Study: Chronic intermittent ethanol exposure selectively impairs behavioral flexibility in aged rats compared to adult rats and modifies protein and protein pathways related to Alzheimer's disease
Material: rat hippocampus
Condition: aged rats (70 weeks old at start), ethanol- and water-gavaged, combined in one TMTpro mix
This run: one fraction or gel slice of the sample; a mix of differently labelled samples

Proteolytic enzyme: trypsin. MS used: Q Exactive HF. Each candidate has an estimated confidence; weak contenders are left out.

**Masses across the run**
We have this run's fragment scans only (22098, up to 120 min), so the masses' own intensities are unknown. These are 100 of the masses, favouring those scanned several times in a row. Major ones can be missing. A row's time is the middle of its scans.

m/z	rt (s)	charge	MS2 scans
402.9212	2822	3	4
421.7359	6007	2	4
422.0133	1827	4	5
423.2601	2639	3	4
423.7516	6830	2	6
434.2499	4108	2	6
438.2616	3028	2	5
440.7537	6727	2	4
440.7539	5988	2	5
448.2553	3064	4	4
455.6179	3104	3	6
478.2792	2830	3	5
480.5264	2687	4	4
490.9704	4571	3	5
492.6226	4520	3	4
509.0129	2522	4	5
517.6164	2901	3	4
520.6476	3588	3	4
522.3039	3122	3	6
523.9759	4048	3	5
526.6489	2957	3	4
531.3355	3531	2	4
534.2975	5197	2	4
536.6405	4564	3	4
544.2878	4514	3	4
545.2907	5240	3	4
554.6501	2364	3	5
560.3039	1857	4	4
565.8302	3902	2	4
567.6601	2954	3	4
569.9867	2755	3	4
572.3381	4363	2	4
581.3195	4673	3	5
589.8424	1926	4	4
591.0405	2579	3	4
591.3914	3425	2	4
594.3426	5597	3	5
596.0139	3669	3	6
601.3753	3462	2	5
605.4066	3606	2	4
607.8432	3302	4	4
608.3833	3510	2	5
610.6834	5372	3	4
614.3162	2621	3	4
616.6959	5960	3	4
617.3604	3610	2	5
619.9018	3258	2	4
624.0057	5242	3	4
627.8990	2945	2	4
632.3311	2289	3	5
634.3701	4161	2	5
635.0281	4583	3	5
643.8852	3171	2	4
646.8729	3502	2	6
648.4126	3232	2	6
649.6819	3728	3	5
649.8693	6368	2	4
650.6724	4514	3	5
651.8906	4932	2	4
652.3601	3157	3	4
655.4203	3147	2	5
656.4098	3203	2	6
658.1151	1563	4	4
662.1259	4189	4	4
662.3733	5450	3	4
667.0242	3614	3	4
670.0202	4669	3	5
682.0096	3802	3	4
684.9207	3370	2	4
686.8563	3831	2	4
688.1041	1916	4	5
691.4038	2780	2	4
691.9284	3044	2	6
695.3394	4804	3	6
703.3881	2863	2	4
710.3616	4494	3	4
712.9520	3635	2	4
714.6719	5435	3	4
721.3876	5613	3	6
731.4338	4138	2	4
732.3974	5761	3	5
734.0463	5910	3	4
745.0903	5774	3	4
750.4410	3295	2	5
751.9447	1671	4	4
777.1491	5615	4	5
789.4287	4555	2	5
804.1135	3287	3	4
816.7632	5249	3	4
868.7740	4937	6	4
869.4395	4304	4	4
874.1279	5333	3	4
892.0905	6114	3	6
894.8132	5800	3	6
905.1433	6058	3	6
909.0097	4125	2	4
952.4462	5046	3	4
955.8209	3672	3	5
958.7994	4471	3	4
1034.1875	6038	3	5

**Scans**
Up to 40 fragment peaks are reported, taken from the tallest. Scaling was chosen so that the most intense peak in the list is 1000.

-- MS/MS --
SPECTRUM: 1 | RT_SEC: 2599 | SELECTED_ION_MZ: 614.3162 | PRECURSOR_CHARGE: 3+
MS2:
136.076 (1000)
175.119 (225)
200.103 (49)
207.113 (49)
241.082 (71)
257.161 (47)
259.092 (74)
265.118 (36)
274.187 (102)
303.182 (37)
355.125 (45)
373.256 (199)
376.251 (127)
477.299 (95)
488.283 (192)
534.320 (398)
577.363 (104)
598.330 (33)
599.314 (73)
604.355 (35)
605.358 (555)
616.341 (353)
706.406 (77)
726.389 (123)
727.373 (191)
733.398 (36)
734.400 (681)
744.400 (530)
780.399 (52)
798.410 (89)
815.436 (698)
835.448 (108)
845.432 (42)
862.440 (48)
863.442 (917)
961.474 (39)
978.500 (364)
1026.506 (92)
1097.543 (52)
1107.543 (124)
What it could be:
1) [TMTpro]-ATGAEEYAQQDVVR | very high, 99%
Ions assigned:
- 136.076: Imm-Y
- 863.442: b6
- 815.436: y7
- 734.400: b5
- 605.358: b4
- 744.400: y6
- 534.320: b3
- 978.500: y8
- 616.341: y5
- 175.119: y1
- 373.256: y3
- 488.283: y4
- 727.373: y6-NH3
- 376.251: b1
- 1107.543: y9
- 726.389: y6-H2O
- 835.448: a6
- 577.363: a4
- 274.187: y2
- 477.299: b2
- 1026.506: b7
- 798.410: y7-NH3
- 706.406: a5
- 259.092: int. EE
- 599.314: y5-NH3
- 241.082: int. EE-H2O
- 1097.543: b8
- 200.103: int. AQ
- 257.161: y2-NH3
- 845.432: b6-H2O
- 961.474: y8-NH3
- 598.330: y5-H2O

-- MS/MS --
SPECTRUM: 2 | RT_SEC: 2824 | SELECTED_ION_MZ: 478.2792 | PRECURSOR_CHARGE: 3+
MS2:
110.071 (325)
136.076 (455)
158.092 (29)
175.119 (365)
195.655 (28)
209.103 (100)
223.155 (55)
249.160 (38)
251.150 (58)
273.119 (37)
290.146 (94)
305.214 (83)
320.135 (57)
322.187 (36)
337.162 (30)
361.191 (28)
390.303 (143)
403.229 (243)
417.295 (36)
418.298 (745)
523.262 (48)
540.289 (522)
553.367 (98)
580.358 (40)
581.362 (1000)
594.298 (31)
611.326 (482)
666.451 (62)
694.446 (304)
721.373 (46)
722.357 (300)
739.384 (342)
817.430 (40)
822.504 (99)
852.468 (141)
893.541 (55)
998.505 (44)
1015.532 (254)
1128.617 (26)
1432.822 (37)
What it could be:
1) [TMTpro]-IYIQAHIDR | very high, 99%
Ions assigned:
- 581.362: b2
- 418.298: b1
- 540.289: y4
- 611.326: y5
- 136.076: Imm-Y
- 175.119: y1
- 739.384: y6
- 110.071: Imm-H
- 694.446: b3
- 722.357: y6-NH3
- 1015.532: y8
- 403.229: y3
- 390.303: a1
- 852.468: y7
- 209.103: int. AH
- 822.504: b4
- 553.367: a2
- 290.146: y2
- 305.214: cleaved tag
- 666.451: a3
- 251.150: int. HI
- 223.155: int. HI-CO
- 893.541: b5
- 523.262: y4-NH3
- 721.373: y6-H2O
- 998.505: y8-NH3
- 1432.822: prec
- 273.119: y2-NH3
- 322.187: int. AHI
- 594.298: y5-NH3
- 337.162: int. QAH
- 158.092: y1-NH3
- 361.191: y6-H2O 2+

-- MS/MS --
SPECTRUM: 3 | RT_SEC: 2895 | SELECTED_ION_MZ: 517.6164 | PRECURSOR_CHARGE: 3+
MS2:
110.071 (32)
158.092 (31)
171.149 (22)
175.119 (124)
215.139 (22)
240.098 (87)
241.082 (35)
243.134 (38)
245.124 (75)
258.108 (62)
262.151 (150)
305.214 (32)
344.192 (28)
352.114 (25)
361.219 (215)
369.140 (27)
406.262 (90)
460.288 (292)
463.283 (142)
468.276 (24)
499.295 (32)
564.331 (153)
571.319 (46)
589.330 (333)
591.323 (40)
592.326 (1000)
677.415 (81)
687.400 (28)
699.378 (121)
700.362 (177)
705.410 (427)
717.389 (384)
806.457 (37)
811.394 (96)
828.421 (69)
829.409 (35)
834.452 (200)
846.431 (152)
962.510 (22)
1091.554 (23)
What it could be:
1) [TMTpro]-TGELEQEVVSR | very high, 99%
Ions assigned:
- 592.326: b3
- 705.410: b4
- 717.389: y6
- 589.330: y5
- 460.288: y4
- 361.219: y3
- 834.452: b5
- 700.362: y6-NH3
- 564.331: a3
- 846.431: y7
- 262.151: y2
- 463.283: b2
- 175.119: y1
- 699.378: y6-H2O
- 406.262: b1
- 240.098: int. EQ-H2O
- 677.415: a4
- 245.124: y2-NH3
- 828.421: y7-H2O
- 258.108: int. EQ
- 571.319: y5-H2O
- 243.134: int. EL
- 806.457: a5
- 829.409: y7-NH3
- 305.214: cleaved tag
- 158.092: y1-NH3
- 687.400: b4-H2O
- 344.192: y3-NH3
- 1091.554: b7
- 215.139: int. EL-CO
- 962.510: b6

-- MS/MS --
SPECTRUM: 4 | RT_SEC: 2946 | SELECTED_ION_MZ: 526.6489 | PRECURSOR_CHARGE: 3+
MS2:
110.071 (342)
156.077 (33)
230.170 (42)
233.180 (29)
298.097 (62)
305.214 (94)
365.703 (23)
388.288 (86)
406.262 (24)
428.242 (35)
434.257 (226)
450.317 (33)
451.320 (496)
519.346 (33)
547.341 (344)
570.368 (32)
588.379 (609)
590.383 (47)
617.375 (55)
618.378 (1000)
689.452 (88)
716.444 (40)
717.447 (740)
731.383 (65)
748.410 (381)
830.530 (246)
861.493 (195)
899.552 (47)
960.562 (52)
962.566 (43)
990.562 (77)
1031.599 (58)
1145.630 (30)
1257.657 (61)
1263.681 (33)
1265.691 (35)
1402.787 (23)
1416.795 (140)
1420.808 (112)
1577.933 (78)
What it could be:
1) [TMTpro]-EIAVLC[Carbamidomethyl]HK[TMTpro] | very high, 99%
Ions assigned:
- 618.378: b3
- 717.447: b4
- 588.379: y2
- 451.320: y1
- 748.410: y3
- 547.341: b2
- 110.071: Imm-H
- 830.530: b5
- 434.257: b1
- 861.493: y4
- 305.214: cleaved tag
- 689.452: a4
- 1577.933: prec
- 990.562: b6
- 731.383: y3-NH3
- 298.097: int. C[Carbamidomethyl]H
- 1031.599: y6
- 960.562: y5
- 590.383: a3
- 962.566: a6
- 519.346: a2
- 570.368: y2-H2O
- 406.262: a1

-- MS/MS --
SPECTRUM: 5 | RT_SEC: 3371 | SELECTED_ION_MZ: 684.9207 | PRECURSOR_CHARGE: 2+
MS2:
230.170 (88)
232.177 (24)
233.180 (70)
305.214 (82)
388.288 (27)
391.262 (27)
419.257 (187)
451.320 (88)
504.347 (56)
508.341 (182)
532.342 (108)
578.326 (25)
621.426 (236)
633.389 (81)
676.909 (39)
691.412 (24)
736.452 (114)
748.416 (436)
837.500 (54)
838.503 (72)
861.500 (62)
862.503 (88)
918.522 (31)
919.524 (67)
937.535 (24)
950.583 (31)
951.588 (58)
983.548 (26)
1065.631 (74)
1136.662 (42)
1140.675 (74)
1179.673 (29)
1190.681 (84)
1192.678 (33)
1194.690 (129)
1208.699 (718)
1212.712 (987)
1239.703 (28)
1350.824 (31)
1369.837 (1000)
What it could be:
1) [TMTpro]-NLTDLGK[TMTpro] | very high, 99%
Ions assigned:
- 748.416: b4
- 621.426: y3
- 419.257: b1
- 508.341: y2
- 736.452: y4
- 532.342: b2
- 451.320: y1
- 305.214: cleaved tag
- 633.389: b3
- 861.500: b5
- 504.347: a2
- 837.500: y5
- 918.522: b6
- 950.583: y6
- 391.262: a1

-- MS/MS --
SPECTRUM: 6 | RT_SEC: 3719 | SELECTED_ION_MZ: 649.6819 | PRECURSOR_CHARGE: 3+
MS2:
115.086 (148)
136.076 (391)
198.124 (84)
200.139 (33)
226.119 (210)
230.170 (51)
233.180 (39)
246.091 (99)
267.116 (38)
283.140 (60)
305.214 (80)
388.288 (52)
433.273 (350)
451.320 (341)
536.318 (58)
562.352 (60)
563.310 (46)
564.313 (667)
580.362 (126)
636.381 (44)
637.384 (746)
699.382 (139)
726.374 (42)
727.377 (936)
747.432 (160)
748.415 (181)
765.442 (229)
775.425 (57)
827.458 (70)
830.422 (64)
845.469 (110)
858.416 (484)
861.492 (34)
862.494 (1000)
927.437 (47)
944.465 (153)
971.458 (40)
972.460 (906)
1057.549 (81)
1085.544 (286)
What it could be:
1) [TMTpro]-QMYMNLPQGEK[TMTpro] | very high, 99%
Ions assigned:
- 862.494: y5
- 727.377: b3
- 972.460: b5
- 637.384: y3
- 564.313: b2
- 858.416: b4
- 136.076: Imm-Y
- 433.273: b1
- 451.320: y1
- 1085.544: b6
- 765.442: y4
- 226.119: int. PQ
- 748.415: y4-NH3
- 747.432: y4-H2O
- 944.465: a5
- 699.382: a3
- 580.362: y2
- 845.469: y5-NH3
- 246.091: int. MN
- 198.124: int. PQ-CO
- 1057.549: a6
- 305.214: cleaved tag
- 830.422: a4
- 283.140: int. PQG
- 562.352: y2-H2O
- 536.318: a2

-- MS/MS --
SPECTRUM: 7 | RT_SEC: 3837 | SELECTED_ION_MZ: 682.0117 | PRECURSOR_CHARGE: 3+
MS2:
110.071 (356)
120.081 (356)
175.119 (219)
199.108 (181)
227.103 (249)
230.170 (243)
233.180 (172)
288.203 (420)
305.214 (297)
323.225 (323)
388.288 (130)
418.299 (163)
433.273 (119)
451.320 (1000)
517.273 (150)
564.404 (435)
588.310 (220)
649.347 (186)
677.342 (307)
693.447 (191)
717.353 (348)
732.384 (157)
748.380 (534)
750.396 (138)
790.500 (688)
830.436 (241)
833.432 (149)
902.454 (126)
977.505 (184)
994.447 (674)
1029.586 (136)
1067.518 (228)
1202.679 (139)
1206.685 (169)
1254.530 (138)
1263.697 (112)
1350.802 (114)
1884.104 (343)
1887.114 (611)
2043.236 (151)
What it could be:
1) [TMTpro]-QEDAMDMEPEIK[TMTpro] | very high, 99%
Ions assigned:
- 451.320: y1
- 790.500: y4
- 994.447: b6
- 748.380: b4
- 564.404: y2
- 677.342: b3
- 305.214: cleaved tag
- 693.447: y3
- 649.347: a3
- 1254.530: b8
- 433.273: b1

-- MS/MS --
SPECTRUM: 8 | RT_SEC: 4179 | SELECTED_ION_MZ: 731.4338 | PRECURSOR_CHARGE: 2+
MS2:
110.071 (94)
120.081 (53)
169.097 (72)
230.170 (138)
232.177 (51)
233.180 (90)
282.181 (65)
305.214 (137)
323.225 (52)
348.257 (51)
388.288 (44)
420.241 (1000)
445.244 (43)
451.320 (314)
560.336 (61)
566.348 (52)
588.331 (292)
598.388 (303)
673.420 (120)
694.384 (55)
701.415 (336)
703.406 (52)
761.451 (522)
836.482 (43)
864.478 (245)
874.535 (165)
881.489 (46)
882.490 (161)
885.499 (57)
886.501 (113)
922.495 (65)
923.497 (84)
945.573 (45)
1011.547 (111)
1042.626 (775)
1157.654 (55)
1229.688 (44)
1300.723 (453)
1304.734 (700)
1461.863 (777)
What it could be:
1) [TMTpro]-DPAIYFK[TMTpro] | very high, 99%
Ions assigned:
- 420.241: b1
- 1461.863: prec
- 1042.626: y6
- 761.451: y3
- 701.415: b4
- 451.320: y1
- 598.388: y2
- 588.331: b3
- 864.478: b5
- 874.535: y4
- 305.214: cleaved tag
- 673.420: a4
- 1011.547: b6
- 169.097: int. PA
- 282.181: int. PAI
- 560.336: a3
- 120.081: Imm-F
- 945.573: y5
- 836.482: a5
- 445.244: int. PAIY

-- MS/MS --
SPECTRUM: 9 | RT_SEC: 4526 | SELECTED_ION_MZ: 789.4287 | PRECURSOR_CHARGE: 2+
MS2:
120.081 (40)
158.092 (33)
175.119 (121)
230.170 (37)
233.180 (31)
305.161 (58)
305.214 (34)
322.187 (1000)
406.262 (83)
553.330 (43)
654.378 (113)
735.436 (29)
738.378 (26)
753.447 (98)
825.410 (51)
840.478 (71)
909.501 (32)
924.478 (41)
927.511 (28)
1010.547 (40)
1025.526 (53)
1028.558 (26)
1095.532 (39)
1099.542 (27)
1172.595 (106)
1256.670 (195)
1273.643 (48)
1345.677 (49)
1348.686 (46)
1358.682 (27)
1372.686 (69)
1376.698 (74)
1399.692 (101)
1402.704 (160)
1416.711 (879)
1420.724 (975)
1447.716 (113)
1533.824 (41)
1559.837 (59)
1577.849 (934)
What it could be:
1) [TMTpro]-TFTVSSTLDFR | very high, 99%
Ions assigned:
- 322.187: y2
- 1577.849: prec
- 1256.670: b9
- 175.119: y1
- 654.378: b3
- 1172.595: y10
- 753.447: b4
- 406.262: b1
- 840.478: b5
- 305.161: y2-NH3
- 1025.526: y9
- 825.410: y7
- 553.330: b2
- 924.478: y8
- 1010.547: b7-H2O
- 120.081: Imm-F
- 305.214: cleaved tag
- 158.092: y1-NH3
- 909.501: b6-H2O
- 735.436: b4-H2O
- 927.511: b6
- 1028.558: b7
- 738.378: y6

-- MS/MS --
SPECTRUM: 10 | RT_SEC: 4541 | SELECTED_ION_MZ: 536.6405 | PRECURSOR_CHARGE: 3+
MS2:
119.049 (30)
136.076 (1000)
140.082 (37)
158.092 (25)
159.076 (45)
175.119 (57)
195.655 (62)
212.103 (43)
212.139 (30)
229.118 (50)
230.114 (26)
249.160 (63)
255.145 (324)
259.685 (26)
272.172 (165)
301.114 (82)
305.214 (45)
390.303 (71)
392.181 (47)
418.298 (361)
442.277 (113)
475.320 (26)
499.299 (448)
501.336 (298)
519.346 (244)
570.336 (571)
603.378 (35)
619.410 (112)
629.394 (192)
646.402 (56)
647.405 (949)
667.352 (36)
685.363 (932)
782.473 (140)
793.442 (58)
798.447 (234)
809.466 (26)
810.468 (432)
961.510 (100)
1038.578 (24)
What it could be:
1) [TMTpro]-ITQYLDAGGIPR | very high, 99%
Ions assigned:
- 136.076: Imm-Y
- 647.405: b3
- 685.363: y7
- 570.336: y6
- 499.299: y5
- 810.468: b4
- 418.298: b1
- 255.145: y2-NH3
- 501.336: b2-H2O
- 519.346: b2
- 798.447: y8
- 629.394: b3-H2O
- 272.172: y2
- 782.473: a4
- 442.277: y4
- 619.410: a3
- 961.510: y9
- 301.114: int. DAGG
- 390.303: a1
- 793.442: b4-NH3
- 175.119: y1
- 229.118: int. LD
- 392.181: int. YLD
- 305.214: cleaved tag
- 212.103: int. TQ-H2O
- 667.352: y7-H2O
- 230.114: int. TQ
- 158.092: y1-NH3
- 1038.578: b6

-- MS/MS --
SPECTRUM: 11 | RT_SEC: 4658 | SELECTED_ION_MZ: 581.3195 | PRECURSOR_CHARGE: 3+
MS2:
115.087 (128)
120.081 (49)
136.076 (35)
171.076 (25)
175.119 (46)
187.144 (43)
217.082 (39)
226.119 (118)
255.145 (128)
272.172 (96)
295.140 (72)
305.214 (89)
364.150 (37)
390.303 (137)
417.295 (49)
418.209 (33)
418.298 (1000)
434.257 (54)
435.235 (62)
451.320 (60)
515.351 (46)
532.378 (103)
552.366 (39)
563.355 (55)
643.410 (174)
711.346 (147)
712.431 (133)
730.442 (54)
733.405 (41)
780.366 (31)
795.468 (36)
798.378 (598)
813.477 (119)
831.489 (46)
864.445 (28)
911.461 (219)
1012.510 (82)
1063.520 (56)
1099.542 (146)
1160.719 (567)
What it could be:
1) [TMTpro]-IPQSTLSEFYPR | very high, 99%
Ions assigned:
- 418.298: b1
- 798.378: y6
- 911.461: y7
- 643.410: b3
- 711.346: y5
- 1099.542: y9
- 390.303: a1
- 712.431: b4-H2O
- 255.145: y2-NH3
- 813.477: b5-H2O
- 226.119: int. PQ
- 272.172: y2
- 305.214: cleaved tag
- 1012.510: y8
- 435.235: y3
- 730.442: b4
- 120.081: Imm-F
- 175.119: y1
- 831.489: b5
- 515.351: b2
- 217.082: int. SE
- 364.150: int. SEF
- 136.076: Imm-Y
- 418.209: y3-NH3
- 780.366: y6-H2O

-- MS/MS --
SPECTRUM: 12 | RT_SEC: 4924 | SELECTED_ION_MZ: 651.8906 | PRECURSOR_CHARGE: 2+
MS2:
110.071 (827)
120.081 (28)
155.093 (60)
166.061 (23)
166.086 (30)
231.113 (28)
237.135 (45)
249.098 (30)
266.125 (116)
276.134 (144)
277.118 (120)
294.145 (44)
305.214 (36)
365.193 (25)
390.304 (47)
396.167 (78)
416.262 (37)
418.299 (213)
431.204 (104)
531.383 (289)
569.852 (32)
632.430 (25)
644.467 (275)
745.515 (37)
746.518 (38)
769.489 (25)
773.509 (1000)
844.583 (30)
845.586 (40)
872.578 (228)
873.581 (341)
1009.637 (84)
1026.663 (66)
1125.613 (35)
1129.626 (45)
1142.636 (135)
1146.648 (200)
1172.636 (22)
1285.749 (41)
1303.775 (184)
What it could be:
1) [TMTpro]-LILEVHQF | very high, 99%
Ions assigned:
- 773.509: b4
- 110.071: Imm-H
- 531.383: b2
- 644.467: b3
- 872.578: b5
- 418.299: b1
- 276.134: y2-H2O
- 277.118: y2-NH3
- 266.125: int. HQ
- 431.204: y3
- 1009.637: b6
- 390.304: a1
- 237.135: int. VH
- 294.145: y2
- 745.515: a4
- 305.214: cleaved tag
- 844.583: a5
- 166.086: y1
- 120.081: Imm-F
- 365.193: int. VHQ

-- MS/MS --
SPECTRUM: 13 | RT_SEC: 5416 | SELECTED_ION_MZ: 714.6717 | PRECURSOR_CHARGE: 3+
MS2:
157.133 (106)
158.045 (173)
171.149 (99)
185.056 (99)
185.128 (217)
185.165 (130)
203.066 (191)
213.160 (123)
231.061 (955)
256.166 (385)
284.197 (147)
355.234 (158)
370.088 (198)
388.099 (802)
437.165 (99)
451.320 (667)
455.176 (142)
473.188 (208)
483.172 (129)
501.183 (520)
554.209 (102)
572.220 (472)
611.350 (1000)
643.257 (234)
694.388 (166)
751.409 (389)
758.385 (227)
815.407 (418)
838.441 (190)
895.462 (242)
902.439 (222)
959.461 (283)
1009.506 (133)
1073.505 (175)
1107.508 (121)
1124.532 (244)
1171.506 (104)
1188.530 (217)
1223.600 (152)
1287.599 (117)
What it could be:
1) [Acetyl]-DDDIAALVVDNGSGM[Oxidation]C[Carbamidomethyl]K[TMTpro] | very high, 99%
Ions assigned:
- 611.350: y2
- 231.061: int. DD
- 388.099: b3
- 451.320: y1
- 501.183: b4
- 572.220: b5
- 815.407: y4
- 751.409: y4-CH4SO
- 256.166: int. IAA
- 959.461: y6
- 1124.532: y8-CH4SO
- 895.462: y6-CH4SO
- 643.257: b6
- 758.385: y3
- 902.439: y5
- 1188.530: y8
- 185.128: int. IA
- 473.188: a4
- 370.088: b3-H2O
- 203.066: int. DD-CO
- 838.441: y5-CH4SO
- 1073.505: y7
- 158.045: b1
- 694.388: y3-CH4SO
- 355.234: int. AALV
- 1223.600: y9-CH4SO
- 284.197: int. ALV
- 1009.506: y7-CH4SO
- 185.165: int. LV-CO
- 483.172: b4-H2O
- 213.160: int. LV
- 1287.599: y9
- 157.133: int. IA-CO
- 1171.506: y8-NH3
- 554.209: b5-H2O

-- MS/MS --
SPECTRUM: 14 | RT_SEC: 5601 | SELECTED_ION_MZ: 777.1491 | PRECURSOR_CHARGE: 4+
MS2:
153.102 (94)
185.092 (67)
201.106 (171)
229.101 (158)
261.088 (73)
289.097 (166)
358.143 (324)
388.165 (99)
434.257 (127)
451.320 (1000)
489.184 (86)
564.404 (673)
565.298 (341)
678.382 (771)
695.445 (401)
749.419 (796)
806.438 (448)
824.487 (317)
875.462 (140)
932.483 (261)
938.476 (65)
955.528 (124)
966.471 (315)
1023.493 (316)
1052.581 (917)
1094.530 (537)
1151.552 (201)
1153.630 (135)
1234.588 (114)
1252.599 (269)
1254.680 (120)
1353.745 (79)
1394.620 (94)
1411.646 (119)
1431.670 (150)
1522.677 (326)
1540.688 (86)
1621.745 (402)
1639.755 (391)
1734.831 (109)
What it could be:
1) [TMTpro]-EMLAGC[Carbamidomethyl]GAGTC[Carbamidomethyl]QVIVTTPMEMLK[TMTpro] | very high, 99%
Ions assigned:
- 451.320: y1
- 1052.581: y6
- 749.419: b4
- 678.382: b3
- 564.404: y2
- 1094.530: b8
- 806.438: b5
- 1621.745: b13-H2O
- 695.445: y3
- 1639.755: b13
- 565.298: b2
- 1522.677: b12-H2O
- 358.143: int. PME
- 824.487: y4
- 1023.493: b7
- 966.471: b6
- 1252.599: b10
- 1151.552: b9
- 201.106: int. PM-CO
- 289.097: int. C[Carbamidomethyl]Q
- 229.101: int. PM
- 1153.630: y7
- 434.257: b1
- 955.528: y5
- 1254.680: y8
- 1234.588: b10-H2O
- 1734.831: b14-H2O
- 388.165: int. C[Carbamidomethyl]QV
- 1394.620: b11-H2O
- 1540.688: b12
- 489.184: int. PMEM
- 1353.745: y9
- 261.088: int. ME
- 938.476: a6

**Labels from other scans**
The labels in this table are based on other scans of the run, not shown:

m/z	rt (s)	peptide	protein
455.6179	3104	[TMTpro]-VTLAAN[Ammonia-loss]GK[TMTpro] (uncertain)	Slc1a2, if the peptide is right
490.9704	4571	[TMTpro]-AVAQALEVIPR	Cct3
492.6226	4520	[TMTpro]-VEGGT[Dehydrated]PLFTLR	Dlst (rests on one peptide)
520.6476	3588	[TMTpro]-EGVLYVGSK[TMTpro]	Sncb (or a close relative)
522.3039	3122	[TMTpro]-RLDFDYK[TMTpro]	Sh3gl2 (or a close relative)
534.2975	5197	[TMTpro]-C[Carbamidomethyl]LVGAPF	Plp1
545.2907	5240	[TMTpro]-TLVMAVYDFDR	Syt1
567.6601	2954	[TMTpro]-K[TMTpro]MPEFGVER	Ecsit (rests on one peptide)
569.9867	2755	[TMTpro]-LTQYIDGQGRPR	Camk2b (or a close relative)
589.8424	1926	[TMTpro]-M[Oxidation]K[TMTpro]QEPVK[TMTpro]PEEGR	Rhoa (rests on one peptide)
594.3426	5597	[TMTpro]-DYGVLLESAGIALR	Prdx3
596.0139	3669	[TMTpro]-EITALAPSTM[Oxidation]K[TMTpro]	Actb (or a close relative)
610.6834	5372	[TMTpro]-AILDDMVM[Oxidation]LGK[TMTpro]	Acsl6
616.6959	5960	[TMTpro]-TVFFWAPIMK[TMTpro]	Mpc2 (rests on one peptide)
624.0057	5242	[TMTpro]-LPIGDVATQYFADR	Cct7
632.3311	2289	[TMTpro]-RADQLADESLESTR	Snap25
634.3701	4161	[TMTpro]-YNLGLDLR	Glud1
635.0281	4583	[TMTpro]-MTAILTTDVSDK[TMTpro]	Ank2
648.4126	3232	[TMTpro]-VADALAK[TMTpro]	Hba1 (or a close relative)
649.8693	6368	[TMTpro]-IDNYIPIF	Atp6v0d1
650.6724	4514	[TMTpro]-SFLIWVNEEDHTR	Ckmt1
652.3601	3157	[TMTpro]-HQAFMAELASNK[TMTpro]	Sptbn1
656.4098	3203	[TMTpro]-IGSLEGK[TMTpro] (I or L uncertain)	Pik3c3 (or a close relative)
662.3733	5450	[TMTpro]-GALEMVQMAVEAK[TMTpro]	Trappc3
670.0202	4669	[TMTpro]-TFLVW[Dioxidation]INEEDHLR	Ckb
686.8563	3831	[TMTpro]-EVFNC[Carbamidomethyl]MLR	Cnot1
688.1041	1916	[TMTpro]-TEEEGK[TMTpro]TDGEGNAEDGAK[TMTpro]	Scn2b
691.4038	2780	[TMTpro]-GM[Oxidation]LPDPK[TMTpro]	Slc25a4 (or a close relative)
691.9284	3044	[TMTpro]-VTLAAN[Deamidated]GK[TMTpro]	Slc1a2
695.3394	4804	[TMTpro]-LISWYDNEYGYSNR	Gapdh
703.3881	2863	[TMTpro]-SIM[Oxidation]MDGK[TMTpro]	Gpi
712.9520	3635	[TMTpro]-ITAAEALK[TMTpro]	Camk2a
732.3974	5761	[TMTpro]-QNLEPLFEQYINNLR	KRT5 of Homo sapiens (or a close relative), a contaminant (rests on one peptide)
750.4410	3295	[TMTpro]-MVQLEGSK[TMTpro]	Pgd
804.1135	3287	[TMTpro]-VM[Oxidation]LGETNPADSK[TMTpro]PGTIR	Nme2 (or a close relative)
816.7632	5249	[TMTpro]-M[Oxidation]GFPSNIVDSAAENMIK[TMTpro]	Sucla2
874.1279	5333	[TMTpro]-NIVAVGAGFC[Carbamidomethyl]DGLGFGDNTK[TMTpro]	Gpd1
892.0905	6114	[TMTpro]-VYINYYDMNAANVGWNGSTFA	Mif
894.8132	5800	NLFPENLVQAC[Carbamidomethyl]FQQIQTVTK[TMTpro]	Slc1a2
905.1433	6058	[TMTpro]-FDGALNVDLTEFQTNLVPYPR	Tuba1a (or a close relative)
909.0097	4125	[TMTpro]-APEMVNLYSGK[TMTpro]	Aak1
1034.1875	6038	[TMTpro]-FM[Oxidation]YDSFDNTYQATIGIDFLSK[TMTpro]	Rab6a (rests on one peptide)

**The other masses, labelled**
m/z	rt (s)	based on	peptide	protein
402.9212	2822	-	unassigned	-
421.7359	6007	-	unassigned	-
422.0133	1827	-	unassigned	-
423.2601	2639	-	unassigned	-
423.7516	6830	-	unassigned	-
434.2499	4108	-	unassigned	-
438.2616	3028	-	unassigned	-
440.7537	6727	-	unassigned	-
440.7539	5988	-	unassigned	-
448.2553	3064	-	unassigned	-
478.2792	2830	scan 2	[TMTpro]-IYIQAHIDR	Prkcb
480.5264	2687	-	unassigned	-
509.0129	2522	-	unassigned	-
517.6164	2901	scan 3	[TMTpro]-TGELEQEVVSR	Dbnl
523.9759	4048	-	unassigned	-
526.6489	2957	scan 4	[TMTpro]-EIAVLC[Carbamidomethyl]HK[TMTpro]	Amph
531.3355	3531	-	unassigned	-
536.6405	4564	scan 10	[TMTpro]-ITQYLDAGGIPR	Camk2a
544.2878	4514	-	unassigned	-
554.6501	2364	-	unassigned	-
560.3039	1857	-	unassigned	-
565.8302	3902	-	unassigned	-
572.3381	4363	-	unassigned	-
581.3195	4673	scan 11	[TMTpro]-IPQSTLSEFYPR	Atp6v1b2
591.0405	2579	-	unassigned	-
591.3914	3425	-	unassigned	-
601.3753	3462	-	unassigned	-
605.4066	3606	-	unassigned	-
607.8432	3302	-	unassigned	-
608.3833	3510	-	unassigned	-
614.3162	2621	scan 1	[TMTpro]-ATGAEEYAQQDVVR	Cnp
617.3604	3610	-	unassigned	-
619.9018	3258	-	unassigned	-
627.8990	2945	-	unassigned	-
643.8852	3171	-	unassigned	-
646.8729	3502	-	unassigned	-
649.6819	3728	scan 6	[TMTpro]-QMYMNLPQGEK[TMTpro]	Glul
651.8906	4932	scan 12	[TMTpro]-LILEVHQF	Sptbn1
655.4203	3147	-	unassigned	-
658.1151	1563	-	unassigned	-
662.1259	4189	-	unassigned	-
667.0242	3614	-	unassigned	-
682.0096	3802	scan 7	[TMTpro]-QEDAMDMEPEIK[TMTpro]	Fam120b
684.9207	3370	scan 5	[TMTpro]-NLTDLGK[TMTpro]	Snap25
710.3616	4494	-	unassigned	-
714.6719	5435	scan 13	[Acetyl]-DDDIAALVVDNGSGM[Oxidation]C[Carbamidomethyl]K[TMTpro]	Actb
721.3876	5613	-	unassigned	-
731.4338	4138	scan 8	[TMTpro]-DPAIYFK[TMTpro]	Calr
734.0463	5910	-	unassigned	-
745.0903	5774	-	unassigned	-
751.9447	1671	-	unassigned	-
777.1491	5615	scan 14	[TMTpro]-EMLAGC[Carbamidomethyl]GAGTC[Carbamidomethyl]QVIVTTPMEMLK[TMTpro]	Slc25a22
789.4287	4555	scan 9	[TMTpro]-TFTVSSTLDFR	Cadm2
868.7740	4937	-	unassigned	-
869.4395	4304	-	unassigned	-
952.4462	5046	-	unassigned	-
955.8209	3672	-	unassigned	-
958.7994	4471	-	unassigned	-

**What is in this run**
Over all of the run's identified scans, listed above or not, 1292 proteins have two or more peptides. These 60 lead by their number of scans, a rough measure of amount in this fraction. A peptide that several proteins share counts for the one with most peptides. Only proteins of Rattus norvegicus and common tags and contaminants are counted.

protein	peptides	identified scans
Tubulin alpha-1A chain (Tuba1a, P68370) (or a close relative)	29	70
Actin, cytoplasmic 1 (Actb, P60711)	12	65
Gamma-enolase (Eno2, P07323)	15	56
Creatine kinase B-type (Ckb, P07335)	11	51
Spectrin beta chain (Sptbn1, A6JQC5)	26	47
2',3'-cyclic-nucleotide 3'-phosphodiesterase (Cnp, P13233)	13	47
Spectrin alpha chain, non-erythrocytic 1 (Sptan1, P16086)	31	43
Glyceraldehyde-3-phosphate dehydrogenase (Gapdh, P04797)	16	41
Cytoplasmic dynein 1 heavy chain 1 (Dync1h1, P38650)	26	39
Tubulin beta-2A chain (Tubb2a, P85108)	22	36
Sodium/potassium-transporting ATPase subunit alpha-3 (Atp1a3, P06687)	21	32
Microtubule-associated protein 2 (Map2, P15146)	20	28
Heat shock cognate 71 kDa protein (Hspa8, P63018)	16	28
Myelin basic protein (Mbp, P02688)	9	28
Synapsin-1 (Syn1, P09951)	7	28
Clathrin heavy chain 1 (Cltc, P11442)	22	27
Spectrin beta chain, non-erythrocytic 2 (Sptbn2, Q9QWN8)	17	26
Excitatory amino acid transporter 2 (Slc1a2, P31596)	11	25
Calcium/calmodulin-dependent protein kinase type II subunit alpha (Camk2a, P11275)	9	25
Plectin (Plec, P30427)	17	24
Ankyrin 2 (Ank2, F1M9N9)	14	24
ADP/ATP translocase 1 (Slc25a4, Q05962)	10	24
Glucose-6-phosphate isomerase (Gpi, Q6P6V0)	7	23
AP-2 complex subunit alpha-2 (Ap2a2, P18484)	11	22
Microtubule-associated protein 1B (Map1b, P15205)	17	21
Protein bassoon (Bsn, O88778)	16	21
ATP synthase F(1) complex catalytic subunit beta, mitochondrial (Atp5f1b, P10719)	15	21
Nucleoside diphosphate kinase B (Nme2, P19804)	4	21
Hexokinase-1 (Hk1, P05708)	14	20
Vesicle-fusing ATPase (Nsf, Q9QUL6)	14	19
Protein piccolo (Pclo, Q9JKS6)	14	19
Rab GDP dissociation inhibitor alpha (Gdi1, P50398)	11	19
Protein kinase C gamma type (Prkcg, P63319)	11	19
Malate dehydrogenase, mitochondrial (Mdh2, P04636)	10	19
Alpha-enolase (Eno1, P04764)	9	19
Dynamin-1 (Dnm1, P21575)	11	18
Glycogen phosphorylase, brain form (Pygb, P53534)	11	18
Dihydropyrimidinase-related protein 1 (Crmp1, Q62950)	5	18
Synapsin-2 (Syn2, Q63537)	12	17
Microtubule-associated protein 1A (Map1a, P34926)	12	17
Elongation factor 2 (Eef2, P05197)	11	17
Glutamine synthetase (Glul, P09606)	7	17
Actin related protein 2/3 complex, subunit 4 (Arpc4, A0ABZ3NNN1)	3	17
Macrophage migration inhibitory factor (Mif, P30904)	2	17
Microtubule-actin cross-linking factor 1 (Macf1, D3ZHV2)	13	16
AP-2 complex subunit alpha (Ap2a1, A0A8I6A4J2)	11	16
Syntaxin-binding protein 1 (Stxbp1, P61765)	10	16
Neural cell adhesion molecule 1 (Ncam1, P13596)	9	16
Succinate--CoA ligase [ADP-forming] subunit beta, mitochondrial (Sucla2, A0A8I6A1U8)	6	16
ATP-dependent 6-phosphofructokinase, muscle type (Pfkm, P47858)	10	15
14-3-3 protein epsilon (Ywhae, P62260)	9	15
Nck-associated protein 1 (Nckap1, P55161)	9	15
Receptor-type tyrosine-protein phosphatase S (Ptprs, Q64605)	9	15
Transketolase (Tkt, P50137)	8	15
Myelin proteolipid protein (Plp1, P60203)	7	15
Non-selective voltage-gated ion channel VDAC1 (Vdac1, Q9Z2L0)	7	15
T-complex protein 1 subunit eta (Cct7, A0A8I6AR12)	6	15
Mitochondrial glutamate carrier 1 (Slc25a22, A0A0G2K5L2)	3	15
Ankyrin-3 (Ank3, O70511)	11	14
Ryanodine receptor 2 (Ryr2, B0LPN4)	10	14